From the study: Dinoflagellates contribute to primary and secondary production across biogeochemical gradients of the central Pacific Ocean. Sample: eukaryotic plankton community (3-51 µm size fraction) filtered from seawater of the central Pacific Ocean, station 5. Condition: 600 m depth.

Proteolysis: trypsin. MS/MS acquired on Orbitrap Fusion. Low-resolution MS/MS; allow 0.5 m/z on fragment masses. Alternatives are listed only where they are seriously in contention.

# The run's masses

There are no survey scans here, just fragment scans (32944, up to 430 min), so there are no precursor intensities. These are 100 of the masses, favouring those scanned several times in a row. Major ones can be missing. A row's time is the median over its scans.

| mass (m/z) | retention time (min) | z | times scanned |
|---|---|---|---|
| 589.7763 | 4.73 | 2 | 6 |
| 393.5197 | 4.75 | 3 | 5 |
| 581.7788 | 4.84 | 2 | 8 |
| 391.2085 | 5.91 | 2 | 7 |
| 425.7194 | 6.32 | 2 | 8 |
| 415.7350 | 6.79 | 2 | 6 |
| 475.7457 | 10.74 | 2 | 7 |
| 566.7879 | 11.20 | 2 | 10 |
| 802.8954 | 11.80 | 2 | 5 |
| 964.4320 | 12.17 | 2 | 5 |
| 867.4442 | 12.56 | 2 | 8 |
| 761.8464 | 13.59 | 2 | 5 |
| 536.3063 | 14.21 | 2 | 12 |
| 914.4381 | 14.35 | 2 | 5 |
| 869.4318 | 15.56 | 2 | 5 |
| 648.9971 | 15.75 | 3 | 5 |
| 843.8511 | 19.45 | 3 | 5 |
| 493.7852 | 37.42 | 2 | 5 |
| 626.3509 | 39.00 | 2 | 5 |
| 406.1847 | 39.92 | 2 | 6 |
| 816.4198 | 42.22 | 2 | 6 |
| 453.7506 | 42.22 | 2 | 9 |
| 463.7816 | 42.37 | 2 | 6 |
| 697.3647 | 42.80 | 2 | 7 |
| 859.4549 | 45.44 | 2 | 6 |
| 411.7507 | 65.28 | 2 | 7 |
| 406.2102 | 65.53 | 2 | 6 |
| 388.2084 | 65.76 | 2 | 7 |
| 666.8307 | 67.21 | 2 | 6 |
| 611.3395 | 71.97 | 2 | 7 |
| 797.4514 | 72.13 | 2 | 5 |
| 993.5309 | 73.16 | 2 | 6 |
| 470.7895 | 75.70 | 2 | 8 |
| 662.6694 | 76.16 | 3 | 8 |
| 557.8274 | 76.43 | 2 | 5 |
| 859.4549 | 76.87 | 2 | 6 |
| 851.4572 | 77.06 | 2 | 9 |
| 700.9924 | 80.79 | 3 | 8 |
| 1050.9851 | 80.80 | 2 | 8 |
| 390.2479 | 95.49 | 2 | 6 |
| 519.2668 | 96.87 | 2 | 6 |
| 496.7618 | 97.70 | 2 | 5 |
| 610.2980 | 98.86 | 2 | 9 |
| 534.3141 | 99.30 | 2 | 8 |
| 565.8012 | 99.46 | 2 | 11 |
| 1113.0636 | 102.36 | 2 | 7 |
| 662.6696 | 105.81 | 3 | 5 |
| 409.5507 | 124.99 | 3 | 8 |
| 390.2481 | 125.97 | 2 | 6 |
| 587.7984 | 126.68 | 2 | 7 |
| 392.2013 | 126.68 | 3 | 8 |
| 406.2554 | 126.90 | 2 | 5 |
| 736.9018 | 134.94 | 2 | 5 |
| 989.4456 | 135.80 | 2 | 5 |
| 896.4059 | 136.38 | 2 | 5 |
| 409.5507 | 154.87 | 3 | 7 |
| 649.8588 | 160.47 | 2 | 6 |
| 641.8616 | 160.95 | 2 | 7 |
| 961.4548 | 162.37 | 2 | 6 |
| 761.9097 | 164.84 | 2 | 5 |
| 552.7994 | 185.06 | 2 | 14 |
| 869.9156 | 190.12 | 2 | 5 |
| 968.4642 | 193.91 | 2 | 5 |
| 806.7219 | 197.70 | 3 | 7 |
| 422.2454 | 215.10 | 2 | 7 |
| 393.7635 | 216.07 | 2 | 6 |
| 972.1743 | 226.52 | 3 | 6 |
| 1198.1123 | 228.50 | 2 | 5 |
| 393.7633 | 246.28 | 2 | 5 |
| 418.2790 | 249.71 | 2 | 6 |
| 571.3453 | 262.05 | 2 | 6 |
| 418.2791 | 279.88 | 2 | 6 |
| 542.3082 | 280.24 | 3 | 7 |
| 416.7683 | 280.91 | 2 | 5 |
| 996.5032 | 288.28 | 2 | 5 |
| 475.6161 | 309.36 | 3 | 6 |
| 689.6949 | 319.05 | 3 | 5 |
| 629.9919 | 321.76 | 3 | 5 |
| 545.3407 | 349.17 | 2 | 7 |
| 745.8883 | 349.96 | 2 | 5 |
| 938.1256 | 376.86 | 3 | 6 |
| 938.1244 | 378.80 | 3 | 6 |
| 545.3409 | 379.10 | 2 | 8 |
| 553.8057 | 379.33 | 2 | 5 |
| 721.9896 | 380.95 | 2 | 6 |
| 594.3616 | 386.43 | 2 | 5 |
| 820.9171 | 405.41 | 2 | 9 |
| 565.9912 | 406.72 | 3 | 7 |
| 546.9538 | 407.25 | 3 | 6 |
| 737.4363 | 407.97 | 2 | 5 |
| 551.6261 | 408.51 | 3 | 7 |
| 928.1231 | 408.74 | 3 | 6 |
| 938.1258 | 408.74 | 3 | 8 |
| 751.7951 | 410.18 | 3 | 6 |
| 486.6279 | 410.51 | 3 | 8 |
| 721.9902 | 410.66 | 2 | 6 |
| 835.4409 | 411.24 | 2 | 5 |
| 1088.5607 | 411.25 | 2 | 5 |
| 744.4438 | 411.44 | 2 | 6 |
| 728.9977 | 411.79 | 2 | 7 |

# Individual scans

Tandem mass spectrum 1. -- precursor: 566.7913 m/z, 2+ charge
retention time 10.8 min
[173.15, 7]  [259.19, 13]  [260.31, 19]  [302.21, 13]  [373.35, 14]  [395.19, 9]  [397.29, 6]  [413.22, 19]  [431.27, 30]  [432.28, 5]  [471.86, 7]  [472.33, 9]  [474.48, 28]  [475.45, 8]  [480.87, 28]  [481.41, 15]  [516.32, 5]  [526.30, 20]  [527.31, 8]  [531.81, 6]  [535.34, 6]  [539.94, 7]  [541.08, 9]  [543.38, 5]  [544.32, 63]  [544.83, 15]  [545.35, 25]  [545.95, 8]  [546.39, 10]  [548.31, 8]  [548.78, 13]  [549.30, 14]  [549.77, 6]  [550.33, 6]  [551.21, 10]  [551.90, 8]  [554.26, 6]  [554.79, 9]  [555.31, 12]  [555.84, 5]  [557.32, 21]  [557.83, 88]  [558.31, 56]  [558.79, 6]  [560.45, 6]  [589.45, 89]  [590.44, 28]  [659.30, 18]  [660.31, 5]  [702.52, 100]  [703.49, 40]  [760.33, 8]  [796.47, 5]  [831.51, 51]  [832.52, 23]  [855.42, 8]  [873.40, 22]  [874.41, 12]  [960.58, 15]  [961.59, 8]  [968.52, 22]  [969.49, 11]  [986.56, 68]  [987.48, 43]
Peptide: GDEELDTLIK
Estimated confidence: very strong
Assignments: 260.31: y2; 373.35: y3; 474.48: y4; 589.45: y5; 702.52: y6; 831.51: y7; 960.58: y8; 480.87: y8 2+; 173.15: b2; 302.21: b3; 431.27: b4; 544.32: b5; 659.30: b6; 760.33: b7; 873.40: b8; 986.56: b9; 471.86: y8-H2O 2+; 413.22: b4-H2O; 526.30: b5-H2O; 855.42: b8-H2O; 968.52: b9-H2O; 516.32: a5; 557.83: prec-H2O 2+; 432.28: b4 iso1; 475.45: y4 iso1; 527.31: b5-H2O iso1; 590.44: y5 iso1; 660.31: b6 iso1; 703.49: y6 iso1; 832.52: y7 iso1; 874.41: b8 iso1; 961.59: y8 iso1; 969.49: b9-H2O iso1; 987.48: b9 iso1

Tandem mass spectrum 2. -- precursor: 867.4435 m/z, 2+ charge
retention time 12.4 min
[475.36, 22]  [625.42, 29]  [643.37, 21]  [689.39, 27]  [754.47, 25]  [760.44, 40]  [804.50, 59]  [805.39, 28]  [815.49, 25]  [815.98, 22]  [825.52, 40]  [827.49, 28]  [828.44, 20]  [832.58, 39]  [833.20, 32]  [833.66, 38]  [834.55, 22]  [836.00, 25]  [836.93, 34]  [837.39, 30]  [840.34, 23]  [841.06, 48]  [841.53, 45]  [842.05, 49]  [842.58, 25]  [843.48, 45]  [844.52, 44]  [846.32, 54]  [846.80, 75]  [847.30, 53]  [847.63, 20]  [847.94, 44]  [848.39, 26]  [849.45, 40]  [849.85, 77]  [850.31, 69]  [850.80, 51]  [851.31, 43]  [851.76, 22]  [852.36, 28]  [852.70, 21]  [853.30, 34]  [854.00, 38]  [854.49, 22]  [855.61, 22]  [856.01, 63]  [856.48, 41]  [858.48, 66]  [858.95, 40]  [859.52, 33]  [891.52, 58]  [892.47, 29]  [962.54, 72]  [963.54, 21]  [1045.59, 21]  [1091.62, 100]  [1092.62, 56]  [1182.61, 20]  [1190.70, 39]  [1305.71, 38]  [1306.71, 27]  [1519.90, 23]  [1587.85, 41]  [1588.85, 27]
Peptide: TITLDVEASDTIDNVK
Estimated confidence: very strong
Assignments: 475.36: y4; 689.39: y6; 804.50: y7; 891.52: y8; 962.54: y9; 1091.62: y10; 1190.70: y11; 1305.71: y12; 1519.90: y14; 760.44: y14 2+; 643.37: b6; 843.48: b8; 1045.59: b10; 1587.85: b15; 625.42: b6-H2O; 754.47: b7-H2O; 825.52: b8-H2O; 815.49: a8; 858.48: prec-H2O 2+; 805.39: y7 iso1; 892.47: y8 iso1; 963.54: y9 iso1; 1092.62: y10 iso1; 1306.71: y12 iso1; 1588.85: b15 iso1

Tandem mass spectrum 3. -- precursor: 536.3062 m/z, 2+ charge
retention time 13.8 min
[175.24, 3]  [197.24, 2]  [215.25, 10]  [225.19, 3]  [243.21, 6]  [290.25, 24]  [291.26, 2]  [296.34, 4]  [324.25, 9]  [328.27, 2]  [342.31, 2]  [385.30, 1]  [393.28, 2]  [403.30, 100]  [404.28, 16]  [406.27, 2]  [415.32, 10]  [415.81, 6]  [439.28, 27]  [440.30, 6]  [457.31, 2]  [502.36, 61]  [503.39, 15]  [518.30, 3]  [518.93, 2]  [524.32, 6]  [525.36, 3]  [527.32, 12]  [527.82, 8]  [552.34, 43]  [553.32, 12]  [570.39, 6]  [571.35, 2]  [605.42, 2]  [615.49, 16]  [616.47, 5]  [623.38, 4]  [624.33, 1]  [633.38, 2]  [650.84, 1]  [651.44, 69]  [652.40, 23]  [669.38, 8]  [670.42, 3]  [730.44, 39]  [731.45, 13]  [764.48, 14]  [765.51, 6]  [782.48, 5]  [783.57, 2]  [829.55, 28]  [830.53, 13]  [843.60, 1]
Peptide: EIVDLVLDR
Estimated confidence: very strong
Assignments: 175.24: y1; 290.25: y2; 403.30: y3; 502.36: y4; 615.49: y5; 730.44: y6; 829.55: y7; 415.32: y7 2+; 243.21: b2; 342.31: b3; 457.31: b4; 570.39: b5; 669.38: b6; 782.48: b7; 225.19: b2-H2O; 324.25: b3-H2O; 439.28: b4-H2O; 552.34: b5-H2O; 651.44: b6-H2O; 764.48: b7-H2O; 215.25: a2; 527.32: prec-H2O 2+; 404.28: y3 iso1; 440.30: b4-H2O iso1; 503.39: y4 iso1; 553.32: b5-H2O iso1; 571.35: b5 iso1; 616.47: y5 iso1; 652.40: b6-H2O iso1; 670.42: b6 iso1; 731.45: y6 iso1; 783.57: b7 iso1; 830.53: y7 iso1

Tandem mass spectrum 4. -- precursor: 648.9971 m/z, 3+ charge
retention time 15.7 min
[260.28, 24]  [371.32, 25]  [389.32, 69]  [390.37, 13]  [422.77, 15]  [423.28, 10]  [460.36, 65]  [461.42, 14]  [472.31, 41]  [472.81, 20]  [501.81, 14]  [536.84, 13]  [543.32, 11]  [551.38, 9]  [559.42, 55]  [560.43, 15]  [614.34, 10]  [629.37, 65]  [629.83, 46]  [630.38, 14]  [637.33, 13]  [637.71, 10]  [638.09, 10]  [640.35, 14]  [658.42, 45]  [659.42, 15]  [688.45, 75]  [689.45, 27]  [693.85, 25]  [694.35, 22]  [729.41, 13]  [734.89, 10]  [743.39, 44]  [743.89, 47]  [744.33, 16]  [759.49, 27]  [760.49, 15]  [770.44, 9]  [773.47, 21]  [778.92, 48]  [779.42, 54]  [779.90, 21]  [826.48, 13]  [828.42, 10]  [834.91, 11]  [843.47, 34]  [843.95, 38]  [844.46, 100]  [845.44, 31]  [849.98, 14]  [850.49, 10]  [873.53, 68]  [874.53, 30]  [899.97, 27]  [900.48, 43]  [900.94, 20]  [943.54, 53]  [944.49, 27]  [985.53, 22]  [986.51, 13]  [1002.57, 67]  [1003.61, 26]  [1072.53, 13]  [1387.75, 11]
Peptide: TQDTLVDAVENAEVAEIK
Estimated confidence: very strong
Assignments: 260.28: y2; 389.32: y3; 460.36: y4; 559.42: y5; 688.45: y6; 759.49: y7; 873.53: y8; 1002.57: y9; 501.81: y9 2+; 551.38: y10 2+; 658.42: b6; 773.47: b7; 844.46: b8; 422.77: b8 2+; 943.54: b9; 472.31: b9 2+; 1072.53: b10; 536.84: b10 2+; 629.37: b12 2+; 743.39: b14 2+; 778.92: b15 2+; 843.47: b16 2+; 899.97: b17 2+; 371.32: y3-H2O; 985.53: y9-NH3; 640.35: b6-H2O; 826.48: b8-H2O; 693.85: b13 2+ or y13 2+; 390.37: y3 iso1; 461.42: y4 iso1; 560.43: y5 iso1; 659.42: b6 iso1; 689.45: y6 iso1; 760.49: y7 iso1; 845.44: b8 iso1; 874.53: y8 iso1; 944.49: b9 iso1; 986.51: y9-NH3 iso1; 1003.61: y9 iso1

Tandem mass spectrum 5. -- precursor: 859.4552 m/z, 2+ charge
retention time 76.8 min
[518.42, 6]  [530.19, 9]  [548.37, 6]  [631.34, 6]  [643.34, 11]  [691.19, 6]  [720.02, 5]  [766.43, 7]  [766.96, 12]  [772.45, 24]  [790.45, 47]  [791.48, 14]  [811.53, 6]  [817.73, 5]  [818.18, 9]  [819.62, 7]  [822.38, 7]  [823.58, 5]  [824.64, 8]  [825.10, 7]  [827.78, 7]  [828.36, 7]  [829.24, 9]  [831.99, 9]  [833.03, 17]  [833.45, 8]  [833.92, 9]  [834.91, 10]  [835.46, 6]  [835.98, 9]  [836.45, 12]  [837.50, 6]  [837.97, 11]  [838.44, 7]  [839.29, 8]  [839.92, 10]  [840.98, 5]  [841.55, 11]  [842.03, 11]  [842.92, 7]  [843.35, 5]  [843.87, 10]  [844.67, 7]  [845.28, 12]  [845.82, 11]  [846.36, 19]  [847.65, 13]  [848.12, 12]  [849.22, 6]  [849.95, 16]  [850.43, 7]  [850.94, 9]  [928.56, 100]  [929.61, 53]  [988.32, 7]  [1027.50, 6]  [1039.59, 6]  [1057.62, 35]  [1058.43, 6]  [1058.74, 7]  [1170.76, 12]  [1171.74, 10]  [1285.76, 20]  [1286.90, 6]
Peptide: AVYVDLEPTVIDEVR
Estimated confidence: very strong
Assignments: 518.42: y4; 631.34: y5; 928.56: y8; 1057.62: y9; 1170.76: y10; 1285.76: y11; 548.37: b5; 790.45: b7; 1039.59: y9-H2O; 772.45: b7-H2O; 643.34: b6-H2O or y11 2+; 791.48: b7 iso1; 929.61: y8 iso1; 1058.43: y9 iso1; 1171.74: y10 iso1; 1286.90: y11 iso1

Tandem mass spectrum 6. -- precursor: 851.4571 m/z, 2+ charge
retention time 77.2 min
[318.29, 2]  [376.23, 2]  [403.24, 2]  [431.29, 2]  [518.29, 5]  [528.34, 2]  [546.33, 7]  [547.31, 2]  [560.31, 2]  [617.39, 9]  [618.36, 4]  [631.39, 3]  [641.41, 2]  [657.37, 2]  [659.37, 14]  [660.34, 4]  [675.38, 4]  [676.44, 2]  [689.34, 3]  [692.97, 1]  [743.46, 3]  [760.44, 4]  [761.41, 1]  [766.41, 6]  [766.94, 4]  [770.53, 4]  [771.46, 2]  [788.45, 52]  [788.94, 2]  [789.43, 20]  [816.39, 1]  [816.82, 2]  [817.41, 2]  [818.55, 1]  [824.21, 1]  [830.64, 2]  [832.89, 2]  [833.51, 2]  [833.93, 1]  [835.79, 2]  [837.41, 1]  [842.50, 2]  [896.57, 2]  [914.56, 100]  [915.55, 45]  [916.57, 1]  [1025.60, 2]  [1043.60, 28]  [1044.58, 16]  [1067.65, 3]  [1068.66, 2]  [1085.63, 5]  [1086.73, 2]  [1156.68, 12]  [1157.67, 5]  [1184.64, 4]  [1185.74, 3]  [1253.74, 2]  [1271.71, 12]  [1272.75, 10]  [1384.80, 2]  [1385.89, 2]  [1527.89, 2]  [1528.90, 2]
Peptide: AVFIDLEPTVVDEVR
Estimated confidence: very strong
Assignments: 617.39: y5; 817.41: y7; 914.56: y8; 1043.60: y9; 1156.68: y10; 1271.71: y11; 766.41: y13 2+; 431.29: b4; 546.33: b5; 659.37: b6; 788.45: b7; 1085.63: b10; 1184.64: b11; 528.34: b5-H2O; 641.41: b6-H2O; 770.53: b7-H2O; 1067.65: b10-H2O; 631.39: a6; 760.44: a7; 547.31: b5 iso1; 618.36: y5 iso1; 660.34: b6 iso1; 818.55: y7 iso1; 915.55: y8 iso1; 1044.58: y9 iso1; 1068.66: b10-H2O iso1; 1086.73: b10 iso1; 1157.67: y10 iso1; 1185.74: b11 iso1; 1272.75: y11 iso1

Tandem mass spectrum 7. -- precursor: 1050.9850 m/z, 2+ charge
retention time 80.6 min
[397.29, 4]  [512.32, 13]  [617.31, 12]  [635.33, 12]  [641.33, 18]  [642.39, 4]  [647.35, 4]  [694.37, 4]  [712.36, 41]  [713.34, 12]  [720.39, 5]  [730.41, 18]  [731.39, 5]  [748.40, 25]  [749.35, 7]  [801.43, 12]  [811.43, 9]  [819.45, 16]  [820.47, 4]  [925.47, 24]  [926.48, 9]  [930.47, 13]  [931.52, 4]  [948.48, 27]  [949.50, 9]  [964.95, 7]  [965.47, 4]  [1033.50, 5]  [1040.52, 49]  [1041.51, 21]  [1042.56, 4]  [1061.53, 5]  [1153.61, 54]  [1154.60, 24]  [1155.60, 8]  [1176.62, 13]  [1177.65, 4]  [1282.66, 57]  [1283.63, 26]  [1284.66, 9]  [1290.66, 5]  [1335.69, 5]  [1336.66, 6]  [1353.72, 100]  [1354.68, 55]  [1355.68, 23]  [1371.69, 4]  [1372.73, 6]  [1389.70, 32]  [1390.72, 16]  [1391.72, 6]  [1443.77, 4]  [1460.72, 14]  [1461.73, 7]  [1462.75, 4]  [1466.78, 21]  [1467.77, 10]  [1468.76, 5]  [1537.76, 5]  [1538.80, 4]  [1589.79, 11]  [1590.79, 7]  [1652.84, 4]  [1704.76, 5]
Peptide: TAFEDAIAELDNVAEDSYK
Estimated confidence: very strong
Assignments: 397.29: y3; 512.32: y4; 641.33: y5; 712.36: y6; 811.43: y7; 925.47: y8; 1040.52: y9; 1153.61: y10; 1282.66: y11; 1353.72: y12; 1466.78: y13; 1537.76: y14; 1652.84: y15; 964.95: y17 2+; 635.33: b6; 748.40: b7; 819.45: b8; 948.48: b9; 1061.53: b10; 1176.62: b11; 1290.66: b12; 1389.70: b13; 1460.72: b14; 1589.79: b15; 1704.76: b16; 694.37: y6-H2O; 1335.69: y12-H2O; 1336.66: y12-NH3; 617.31: b6-H2O; 730.41: b7-H2O; 801.43: b8-H2O; 930.47: b9-H2O; 1371.69: b13-H2O; 1372.73: b13-NH3; 1443.77: b14-NH3; 720.39: a7; 1033.50: a10; 642.39: y5 iso1; 713.34: y6 iso1; 749.35: b7 iso1; 820.47: b8 iso1; 926.48: y8 iso1; 931.52: b9-H2O iso1; 949.50: b9 iso1; 1041.51: y9 iso1; 1154.60: y10 iso1; 1177.65: b11 iso1; 1283.63: y11 iso1; 1354.68: y12 iso1; 1390.72: b13 iso1; 1461.73: b14 iso1; 1467.77: y13 iso1; 1538.80: y14 iso1; 1590.79: b15 iso1

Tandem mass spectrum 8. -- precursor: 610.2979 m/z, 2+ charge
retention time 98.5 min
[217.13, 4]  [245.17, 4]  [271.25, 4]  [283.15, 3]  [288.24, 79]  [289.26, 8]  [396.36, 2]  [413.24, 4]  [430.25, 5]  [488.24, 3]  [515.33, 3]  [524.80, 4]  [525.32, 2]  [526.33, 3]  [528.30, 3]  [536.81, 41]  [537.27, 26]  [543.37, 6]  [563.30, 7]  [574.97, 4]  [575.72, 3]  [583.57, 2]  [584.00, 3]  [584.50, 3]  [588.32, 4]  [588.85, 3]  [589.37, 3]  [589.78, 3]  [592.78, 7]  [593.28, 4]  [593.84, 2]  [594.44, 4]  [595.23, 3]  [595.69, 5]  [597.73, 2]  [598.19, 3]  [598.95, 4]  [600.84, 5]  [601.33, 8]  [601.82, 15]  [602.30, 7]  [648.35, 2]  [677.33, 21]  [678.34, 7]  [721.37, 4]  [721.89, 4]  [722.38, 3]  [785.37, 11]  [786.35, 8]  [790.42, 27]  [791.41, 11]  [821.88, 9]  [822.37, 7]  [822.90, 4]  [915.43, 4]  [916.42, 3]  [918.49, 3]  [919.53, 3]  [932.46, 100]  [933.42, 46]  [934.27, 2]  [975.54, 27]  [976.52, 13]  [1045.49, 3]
Peptide: FPGQLNC(+57.02)DLR
Estimated confidence: very strong
Assignments: 288.24: y2; 563.30: y4; 677.33: y5; 790.42: y6; 918.49: y7; 975.54: y8; 488.24: y8 2+; 536.81: y9 2+; 245.17: b2; 430.25: b4; 543.37: b5; 932.46: b8; 1045.49: b9; 271.25: y2-NH3; 413.24: b4-NH3; 525.32: b5-H2O; 526.33: b5-NH3; 915.43: b8-NH3; 217.13: a2; 515.33: a5; 678.34: y5 iso1; 791.41: y6 iso1; 916.42: b8-NH3 iso1; 933.42: b8 iso1; 976.52: y8 iso1

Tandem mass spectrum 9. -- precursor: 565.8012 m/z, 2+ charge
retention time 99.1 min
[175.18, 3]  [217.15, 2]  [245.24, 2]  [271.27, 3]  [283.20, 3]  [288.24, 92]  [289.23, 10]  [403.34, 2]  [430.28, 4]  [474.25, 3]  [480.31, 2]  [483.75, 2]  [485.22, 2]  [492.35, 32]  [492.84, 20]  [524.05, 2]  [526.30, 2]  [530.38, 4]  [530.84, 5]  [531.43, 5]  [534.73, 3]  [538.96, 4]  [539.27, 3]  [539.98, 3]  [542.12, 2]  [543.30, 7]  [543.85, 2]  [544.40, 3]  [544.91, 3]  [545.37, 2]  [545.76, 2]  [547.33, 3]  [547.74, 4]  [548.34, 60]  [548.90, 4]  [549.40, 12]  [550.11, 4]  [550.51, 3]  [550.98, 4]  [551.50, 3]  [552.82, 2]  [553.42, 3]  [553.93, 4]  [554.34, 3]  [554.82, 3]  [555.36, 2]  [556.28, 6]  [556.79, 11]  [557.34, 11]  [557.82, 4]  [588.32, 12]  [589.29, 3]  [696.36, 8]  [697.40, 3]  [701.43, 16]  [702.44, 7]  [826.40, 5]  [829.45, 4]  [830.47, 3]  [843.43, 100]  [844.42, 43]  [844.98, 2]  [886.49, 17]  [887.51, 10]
Peptide: FPGQLNADLR
Estimated confidence: very strong
Assignments: 175.18: y1; 288.24: y2; 403.34: y3; 474.25: y4; 588.32: y5; 701.43: y6; 829.45: y7; 886.49: y8; 492.35: y9 2+; 245.24: b2; 430.28: b4; 543.30: b5; 843.43: b8; 271.27: y2-NH3; 526.30: b5-NH3; 826.40: b8-NH3; 217.15: a2; 556.79: prec-H2O 2+; 589.29: y5 iso1; 702.44: y6 iso1; 844.42: b8 iso1; 887.51: y8 iso1

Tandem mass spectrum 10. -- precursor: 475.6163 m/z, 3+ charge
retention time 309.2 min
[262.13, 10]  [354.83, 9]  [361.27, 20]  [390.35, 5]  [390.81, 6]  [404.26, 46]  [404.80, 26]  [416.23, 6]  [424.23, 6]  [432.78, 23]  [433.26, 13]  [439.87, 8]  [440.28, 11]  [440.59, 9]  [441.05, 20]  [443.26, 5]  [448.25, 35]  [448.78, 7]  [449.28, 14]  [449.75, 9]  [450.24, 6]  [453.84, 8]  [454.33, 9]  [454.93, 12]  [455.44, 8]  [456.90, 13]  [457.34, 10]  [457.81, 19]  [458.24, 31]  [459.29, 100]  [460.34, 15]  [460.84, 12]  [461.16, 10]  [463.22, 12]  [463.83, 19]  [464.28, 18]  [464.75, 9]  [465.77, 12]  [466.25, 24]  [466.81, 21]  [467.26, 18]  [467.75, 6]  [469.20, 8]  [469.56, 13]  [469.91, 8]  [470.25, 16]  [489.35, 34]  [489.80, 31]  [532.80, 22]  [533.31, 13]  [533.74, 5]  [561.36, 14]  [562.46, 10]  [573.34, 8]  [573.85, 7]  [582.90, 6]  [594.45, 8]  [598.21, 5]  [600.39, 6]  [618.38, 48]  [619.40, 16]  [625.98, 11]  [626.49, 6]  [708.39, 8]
Peptide: GIRPAVNVGLSVSR
Estimated confidence: very strong
Assignments: 262.13: y2; 361.27: y3; 448.25: y4; 561.36: y5; 618.38: y6; 416.23: y8 2+; 465.77: y9 2+; 424.23: b4; 594.45: b6; 708.39: b7; 354.83: b7 2+; 404.26: b8 2+; 432.78: b9 2+; 489.35: b10 2+; 532.80: b11 2+; 625.98: b13 2+; 600.39: y6-H2O; 469.91: prec-H2O 3+; 619.40: y6 iso1

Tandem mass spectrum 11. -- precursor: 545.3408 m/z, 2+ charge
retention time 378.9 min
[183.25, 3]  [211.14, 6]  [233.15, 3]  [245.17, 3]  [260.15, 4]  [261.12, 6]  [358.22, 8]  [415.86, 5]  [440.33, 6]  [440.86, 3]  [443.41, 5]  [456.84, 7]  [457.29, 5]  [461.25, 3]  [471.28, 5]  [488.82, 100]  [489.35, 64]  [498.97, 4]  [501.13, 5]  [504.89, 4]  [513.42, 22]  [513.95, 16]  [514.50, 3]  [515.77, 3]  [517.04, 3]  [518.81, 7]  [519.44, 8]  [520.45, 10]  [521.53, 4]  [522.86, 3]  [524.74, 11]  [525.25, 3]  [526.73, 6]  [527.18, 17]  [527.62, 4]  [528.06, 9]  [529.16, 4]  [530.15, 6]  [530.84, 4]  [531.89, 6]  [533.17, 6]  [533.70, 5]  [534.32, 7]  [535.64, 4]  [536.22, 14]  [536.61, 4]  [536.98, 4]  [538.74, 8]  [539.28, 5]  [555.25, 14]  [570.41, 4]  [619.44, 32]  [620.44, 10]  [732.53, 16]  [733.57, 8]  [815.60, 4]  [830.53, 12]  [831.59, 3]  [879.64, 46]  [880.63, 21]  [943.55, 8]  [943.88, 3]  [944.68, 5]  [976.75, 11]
Peptide: LPFLVM(+15.99)IIK
Estimated confidence: very strong
Assignments: 260.15: y2; 520.45: y4; 619.44: y5; 732.53: y6; 879.64: y7; 440.33: y7 2+; 976.75: y8; 488.82: y8 2+; 211.14: b2; 358.22: b3; 471.28: b4; 570.41: b5; 830.53: b7; 943.55: b8; 183.25: a2; 536.22: prec-H2O 2+; 521.53: y4 iso1; 620.44: y5 iso1; 733.57: y6 iso1; 831.59: b7 iso1; 880.63: y7 iso1

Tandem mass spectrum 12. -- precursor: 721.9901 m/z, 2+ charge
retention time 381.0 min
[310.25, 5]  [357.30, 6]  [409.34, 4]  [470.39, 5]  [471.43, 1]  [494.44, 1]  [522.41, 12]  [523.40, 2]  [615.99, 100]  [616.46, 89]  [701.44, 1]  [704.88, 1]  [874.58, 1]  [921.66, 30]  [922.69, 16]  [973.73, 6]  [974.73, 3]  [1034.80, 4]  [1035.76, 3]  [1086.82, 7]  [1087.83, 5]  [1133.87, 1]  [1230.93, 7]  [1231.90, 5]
Peptide: VLPVIPQLIIPIK
Estimated confidence: weak
Runners-up: VLPVIPQLILPIK (weak)
The I/L forms fit the peaks equally well.
Assignments under the best match: 357.30: y3; 470.39: y4; 921.66: y8; 1034.80: y9; 1230.93: y11; 615.99: y11 2+; 310.25: b3; 409.34: b4; 522.41: b5; 973.73: b9; 1086.82: b10; 494.44: a5; 471.43: y4 iso1; 523.40: b5 iso1; 922.69: y8 iso1; 974.73: b9 iso1; 1035.76: y9 iso1; 1087.83: b10 iso1; 1231.90: y11 iso1

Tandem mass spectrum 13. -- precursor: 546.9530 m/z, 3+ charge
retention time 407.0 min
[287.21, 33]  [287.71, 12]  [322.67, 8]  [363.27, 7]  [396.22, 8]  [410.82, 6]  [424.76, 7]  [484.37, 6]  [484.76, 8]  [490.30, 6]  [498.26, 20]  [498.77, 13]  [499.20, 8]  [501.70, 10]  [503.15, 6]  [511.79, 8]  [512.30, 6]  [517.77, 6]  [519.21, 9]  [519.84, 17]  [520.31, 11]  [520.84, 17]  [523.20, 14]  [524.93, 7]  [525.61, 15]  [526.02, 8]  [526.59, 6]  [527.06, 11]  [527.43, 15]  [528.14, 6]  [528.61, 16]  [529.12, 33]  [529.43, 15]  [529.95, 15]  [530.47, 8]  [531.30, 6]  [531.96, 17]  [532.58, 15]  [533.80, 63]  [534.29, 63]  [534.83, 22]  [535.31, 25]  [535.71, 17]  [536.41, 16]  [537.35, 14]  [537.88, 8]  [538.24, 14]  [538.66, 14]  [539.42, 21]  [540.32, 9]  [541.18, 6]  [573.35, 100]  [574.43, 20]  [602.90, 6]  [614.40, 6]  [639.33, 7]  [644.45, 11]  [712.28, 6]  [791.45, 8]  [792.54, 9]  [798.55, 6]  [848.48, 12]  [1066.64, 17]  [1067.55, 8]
Peptide: LHFFM(+15.99)VGFAPLTSR
Estimated confidence: strong
Assignments: 363.27: y3; 573.35: y5; 287.21: y5 2+; 644.45: y6; 322.67: y6 2+; 498.26: b8 2+; 1066.64: b9; 533.80: b9 2+; 524.93: b9-H2O 2+; 396.22: y7 2+ or b6 2+; 848.48: y8 or b7; 574.43: y5 iso1; 1067.55: b9 iso1

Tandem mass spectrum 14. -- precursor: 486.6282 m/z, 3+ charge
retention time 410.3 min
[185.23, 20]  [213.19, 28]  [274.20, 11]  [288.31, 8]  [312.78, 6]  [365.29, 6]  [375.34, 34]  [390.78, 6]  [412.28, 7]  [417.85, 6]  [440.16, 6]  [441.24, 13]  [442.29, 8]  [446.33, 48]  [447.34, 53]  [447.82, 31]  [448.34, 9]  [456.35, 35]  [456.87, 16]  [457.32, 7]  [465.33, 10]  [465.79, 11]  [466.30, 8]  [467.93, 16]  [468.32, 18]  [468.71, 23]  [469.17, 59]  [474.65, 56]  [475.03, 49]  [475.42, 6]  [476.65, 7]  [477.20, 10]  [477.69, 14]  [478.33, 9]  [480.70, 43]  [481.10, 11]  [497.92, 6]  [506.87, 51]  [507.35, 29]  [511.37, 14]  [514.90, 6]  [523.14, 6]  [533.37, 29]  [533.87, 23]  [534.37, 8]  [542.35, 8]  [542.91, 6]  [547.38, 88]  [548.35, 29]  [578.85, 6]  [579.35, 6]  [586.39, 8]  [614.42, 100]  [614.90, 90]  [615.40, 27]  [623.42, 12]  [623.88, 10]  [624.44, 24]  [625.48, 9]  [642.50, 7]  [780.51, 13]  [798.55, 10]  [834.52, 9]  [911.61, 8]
Peptide: LVAQVISSLTASLR
Estimated confidence: very strong
Assignments: 288.31: y2; 375.34: y3; 446.33: y4; 547.38: y5; 274.20: y5 2+; 834.52: y8; 417.85: y8 2+; 474.65: y9 2+; 623.42: y12 2+; 213.19: b2; 412.28: b4; 511.37: b5; 624.44: b6; 798.55: b8; 911.61: b9; 456.35: b9 2+; 506.87: b10 2+; 542.35: b11 2+; 365.29: y7-H2O 2+; 465.33: y9-H2O 2+; 514.90: y10-H2O 2+; 578.85: y11-H2O 2+; 780.51: b8-H2O; 390.78: b8-H2O 2+; 447.34: b9-H2O 2+; 497.92: b10-H2O 2+; 533.37: b11-H2O 2+; 185.23: a2; 480.70: prec-H2O 3+; 548.35: y5 iso1; 625.48: b6 iso1

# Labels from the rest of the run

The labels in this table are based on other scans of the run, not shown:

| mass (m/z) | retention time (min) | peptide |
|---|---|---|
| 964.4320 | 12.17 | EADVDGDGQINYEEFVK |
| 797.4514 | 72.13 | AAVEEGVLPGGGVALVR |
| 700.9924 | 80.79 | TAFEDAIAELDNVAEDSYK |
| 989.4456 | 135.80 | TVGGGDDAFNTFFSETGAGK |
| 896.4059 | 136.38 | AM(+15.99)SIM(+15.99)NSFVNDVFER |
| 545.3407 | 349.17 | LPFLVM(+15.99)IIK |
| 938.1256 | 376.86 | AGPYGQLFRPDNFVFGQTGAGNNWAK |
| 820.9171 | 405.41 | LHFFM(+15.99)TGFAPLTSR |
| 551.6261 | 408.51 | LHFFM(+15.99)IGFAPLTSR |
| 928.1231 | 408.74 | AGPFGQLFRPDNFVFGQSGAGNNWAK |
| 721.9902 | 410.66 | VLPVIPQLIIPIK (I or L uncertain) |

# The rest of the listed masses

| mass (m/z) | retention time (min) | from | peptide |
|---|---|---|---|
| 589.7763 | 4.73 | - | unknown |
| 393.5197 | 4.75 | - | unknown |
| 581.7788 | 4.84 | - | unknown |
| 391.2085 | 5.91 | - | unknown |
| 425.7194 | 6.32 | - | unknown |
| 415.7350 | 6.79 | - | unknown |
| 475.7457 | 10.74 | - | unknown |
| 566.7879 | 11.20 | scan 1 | GDEELDTLIK |
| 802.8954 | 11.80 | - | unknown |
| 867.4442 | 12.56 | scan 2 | TITLDVEASDTIDNVK |
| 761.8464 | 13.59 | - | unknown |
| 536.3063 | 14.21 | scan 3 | EIVDLVLDR |
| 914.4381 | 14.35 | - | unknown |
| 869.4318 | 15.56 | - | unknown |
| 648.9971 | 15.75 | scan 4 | TQDTLVDAVENAEVAEIK |
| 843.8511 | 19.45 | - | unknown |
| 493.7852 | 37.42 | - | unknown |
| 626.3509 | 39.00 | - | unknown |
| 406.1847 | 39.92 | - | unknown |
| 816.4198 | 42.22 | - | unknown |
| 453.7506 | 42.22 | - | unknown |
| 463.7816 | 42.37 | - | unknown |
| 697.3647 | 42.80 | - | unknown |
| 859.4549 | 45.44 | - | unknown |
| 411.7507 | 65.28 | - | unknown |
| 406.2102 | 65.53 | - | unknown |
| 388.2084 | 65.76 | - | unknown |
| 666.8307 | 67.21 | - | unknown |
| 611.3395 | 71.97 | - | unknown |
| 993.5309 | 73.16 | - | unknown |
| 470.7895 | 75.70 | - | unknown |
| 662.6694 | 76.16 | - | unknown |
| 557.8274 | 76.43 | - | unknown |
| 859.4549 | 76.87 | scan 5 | AVYVDLEPTVIDEVR |
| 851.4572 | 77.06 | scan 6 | AVFIDLEPTVVDEVR |
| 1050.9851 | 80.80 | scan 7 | TAFEDAIAELDNVAEDSYK |
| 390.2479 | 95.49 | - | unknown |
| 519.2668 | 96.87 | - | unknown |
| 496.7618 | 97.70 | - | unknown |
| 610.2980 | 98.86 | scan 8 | FPGQLNC(+57.02)DLR |
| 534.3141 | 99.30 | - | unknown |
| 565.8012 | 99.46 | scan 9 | FPGQLNADLR |
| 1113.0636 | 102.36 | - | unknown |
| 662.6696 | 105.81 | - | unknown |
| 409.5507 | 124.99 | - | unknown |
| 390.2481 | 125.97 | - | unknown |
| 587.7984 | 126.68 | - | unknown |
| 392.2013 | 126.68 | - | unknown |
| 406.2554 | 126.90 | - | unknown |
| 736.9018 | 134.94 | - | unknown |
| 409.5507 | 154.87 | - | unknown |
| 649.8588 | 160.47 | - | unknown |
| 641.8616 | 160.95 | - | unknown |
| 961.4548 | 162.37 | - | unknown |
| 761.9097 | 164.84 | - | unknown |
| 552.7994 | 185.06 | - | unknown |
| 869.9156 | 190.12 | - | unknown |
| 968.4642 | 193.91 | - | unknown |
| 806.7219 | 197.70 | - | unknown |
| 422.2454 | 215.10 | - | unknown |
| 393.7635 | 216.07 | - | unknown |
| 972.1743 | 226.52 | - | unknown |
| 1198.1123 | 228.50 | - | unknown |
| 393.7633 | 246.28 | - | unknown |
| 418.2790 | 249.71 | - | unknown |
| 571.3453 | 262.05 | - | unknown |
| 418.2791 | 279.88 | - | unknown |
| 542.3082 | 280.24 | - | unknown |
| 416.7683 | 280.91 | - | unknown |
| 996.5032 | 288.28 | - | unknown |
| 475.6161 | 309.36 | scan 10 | GIRPAVNVGLSVSR |
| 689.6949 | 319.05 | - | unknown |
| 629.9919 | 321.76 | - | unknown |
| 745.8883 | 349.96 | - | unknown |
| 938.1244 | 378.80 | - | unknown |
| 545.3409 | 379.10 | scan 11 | LPFLVM(+15.99)IIK |
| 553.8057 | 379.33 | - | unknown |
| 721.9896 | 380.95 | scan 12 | VLPVIPQLIIPIK (I or L uncertain) |
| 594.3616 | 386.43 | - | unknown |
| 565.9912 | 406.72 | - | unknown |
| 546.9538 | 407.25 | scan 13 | LHFFM(+15.99)VGFAPLTSR |
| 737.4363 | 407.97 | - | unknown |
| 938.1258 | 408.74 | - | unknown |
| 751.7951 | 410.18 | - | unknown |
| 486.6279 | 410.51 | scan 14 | LVAQVISSLTASLR |
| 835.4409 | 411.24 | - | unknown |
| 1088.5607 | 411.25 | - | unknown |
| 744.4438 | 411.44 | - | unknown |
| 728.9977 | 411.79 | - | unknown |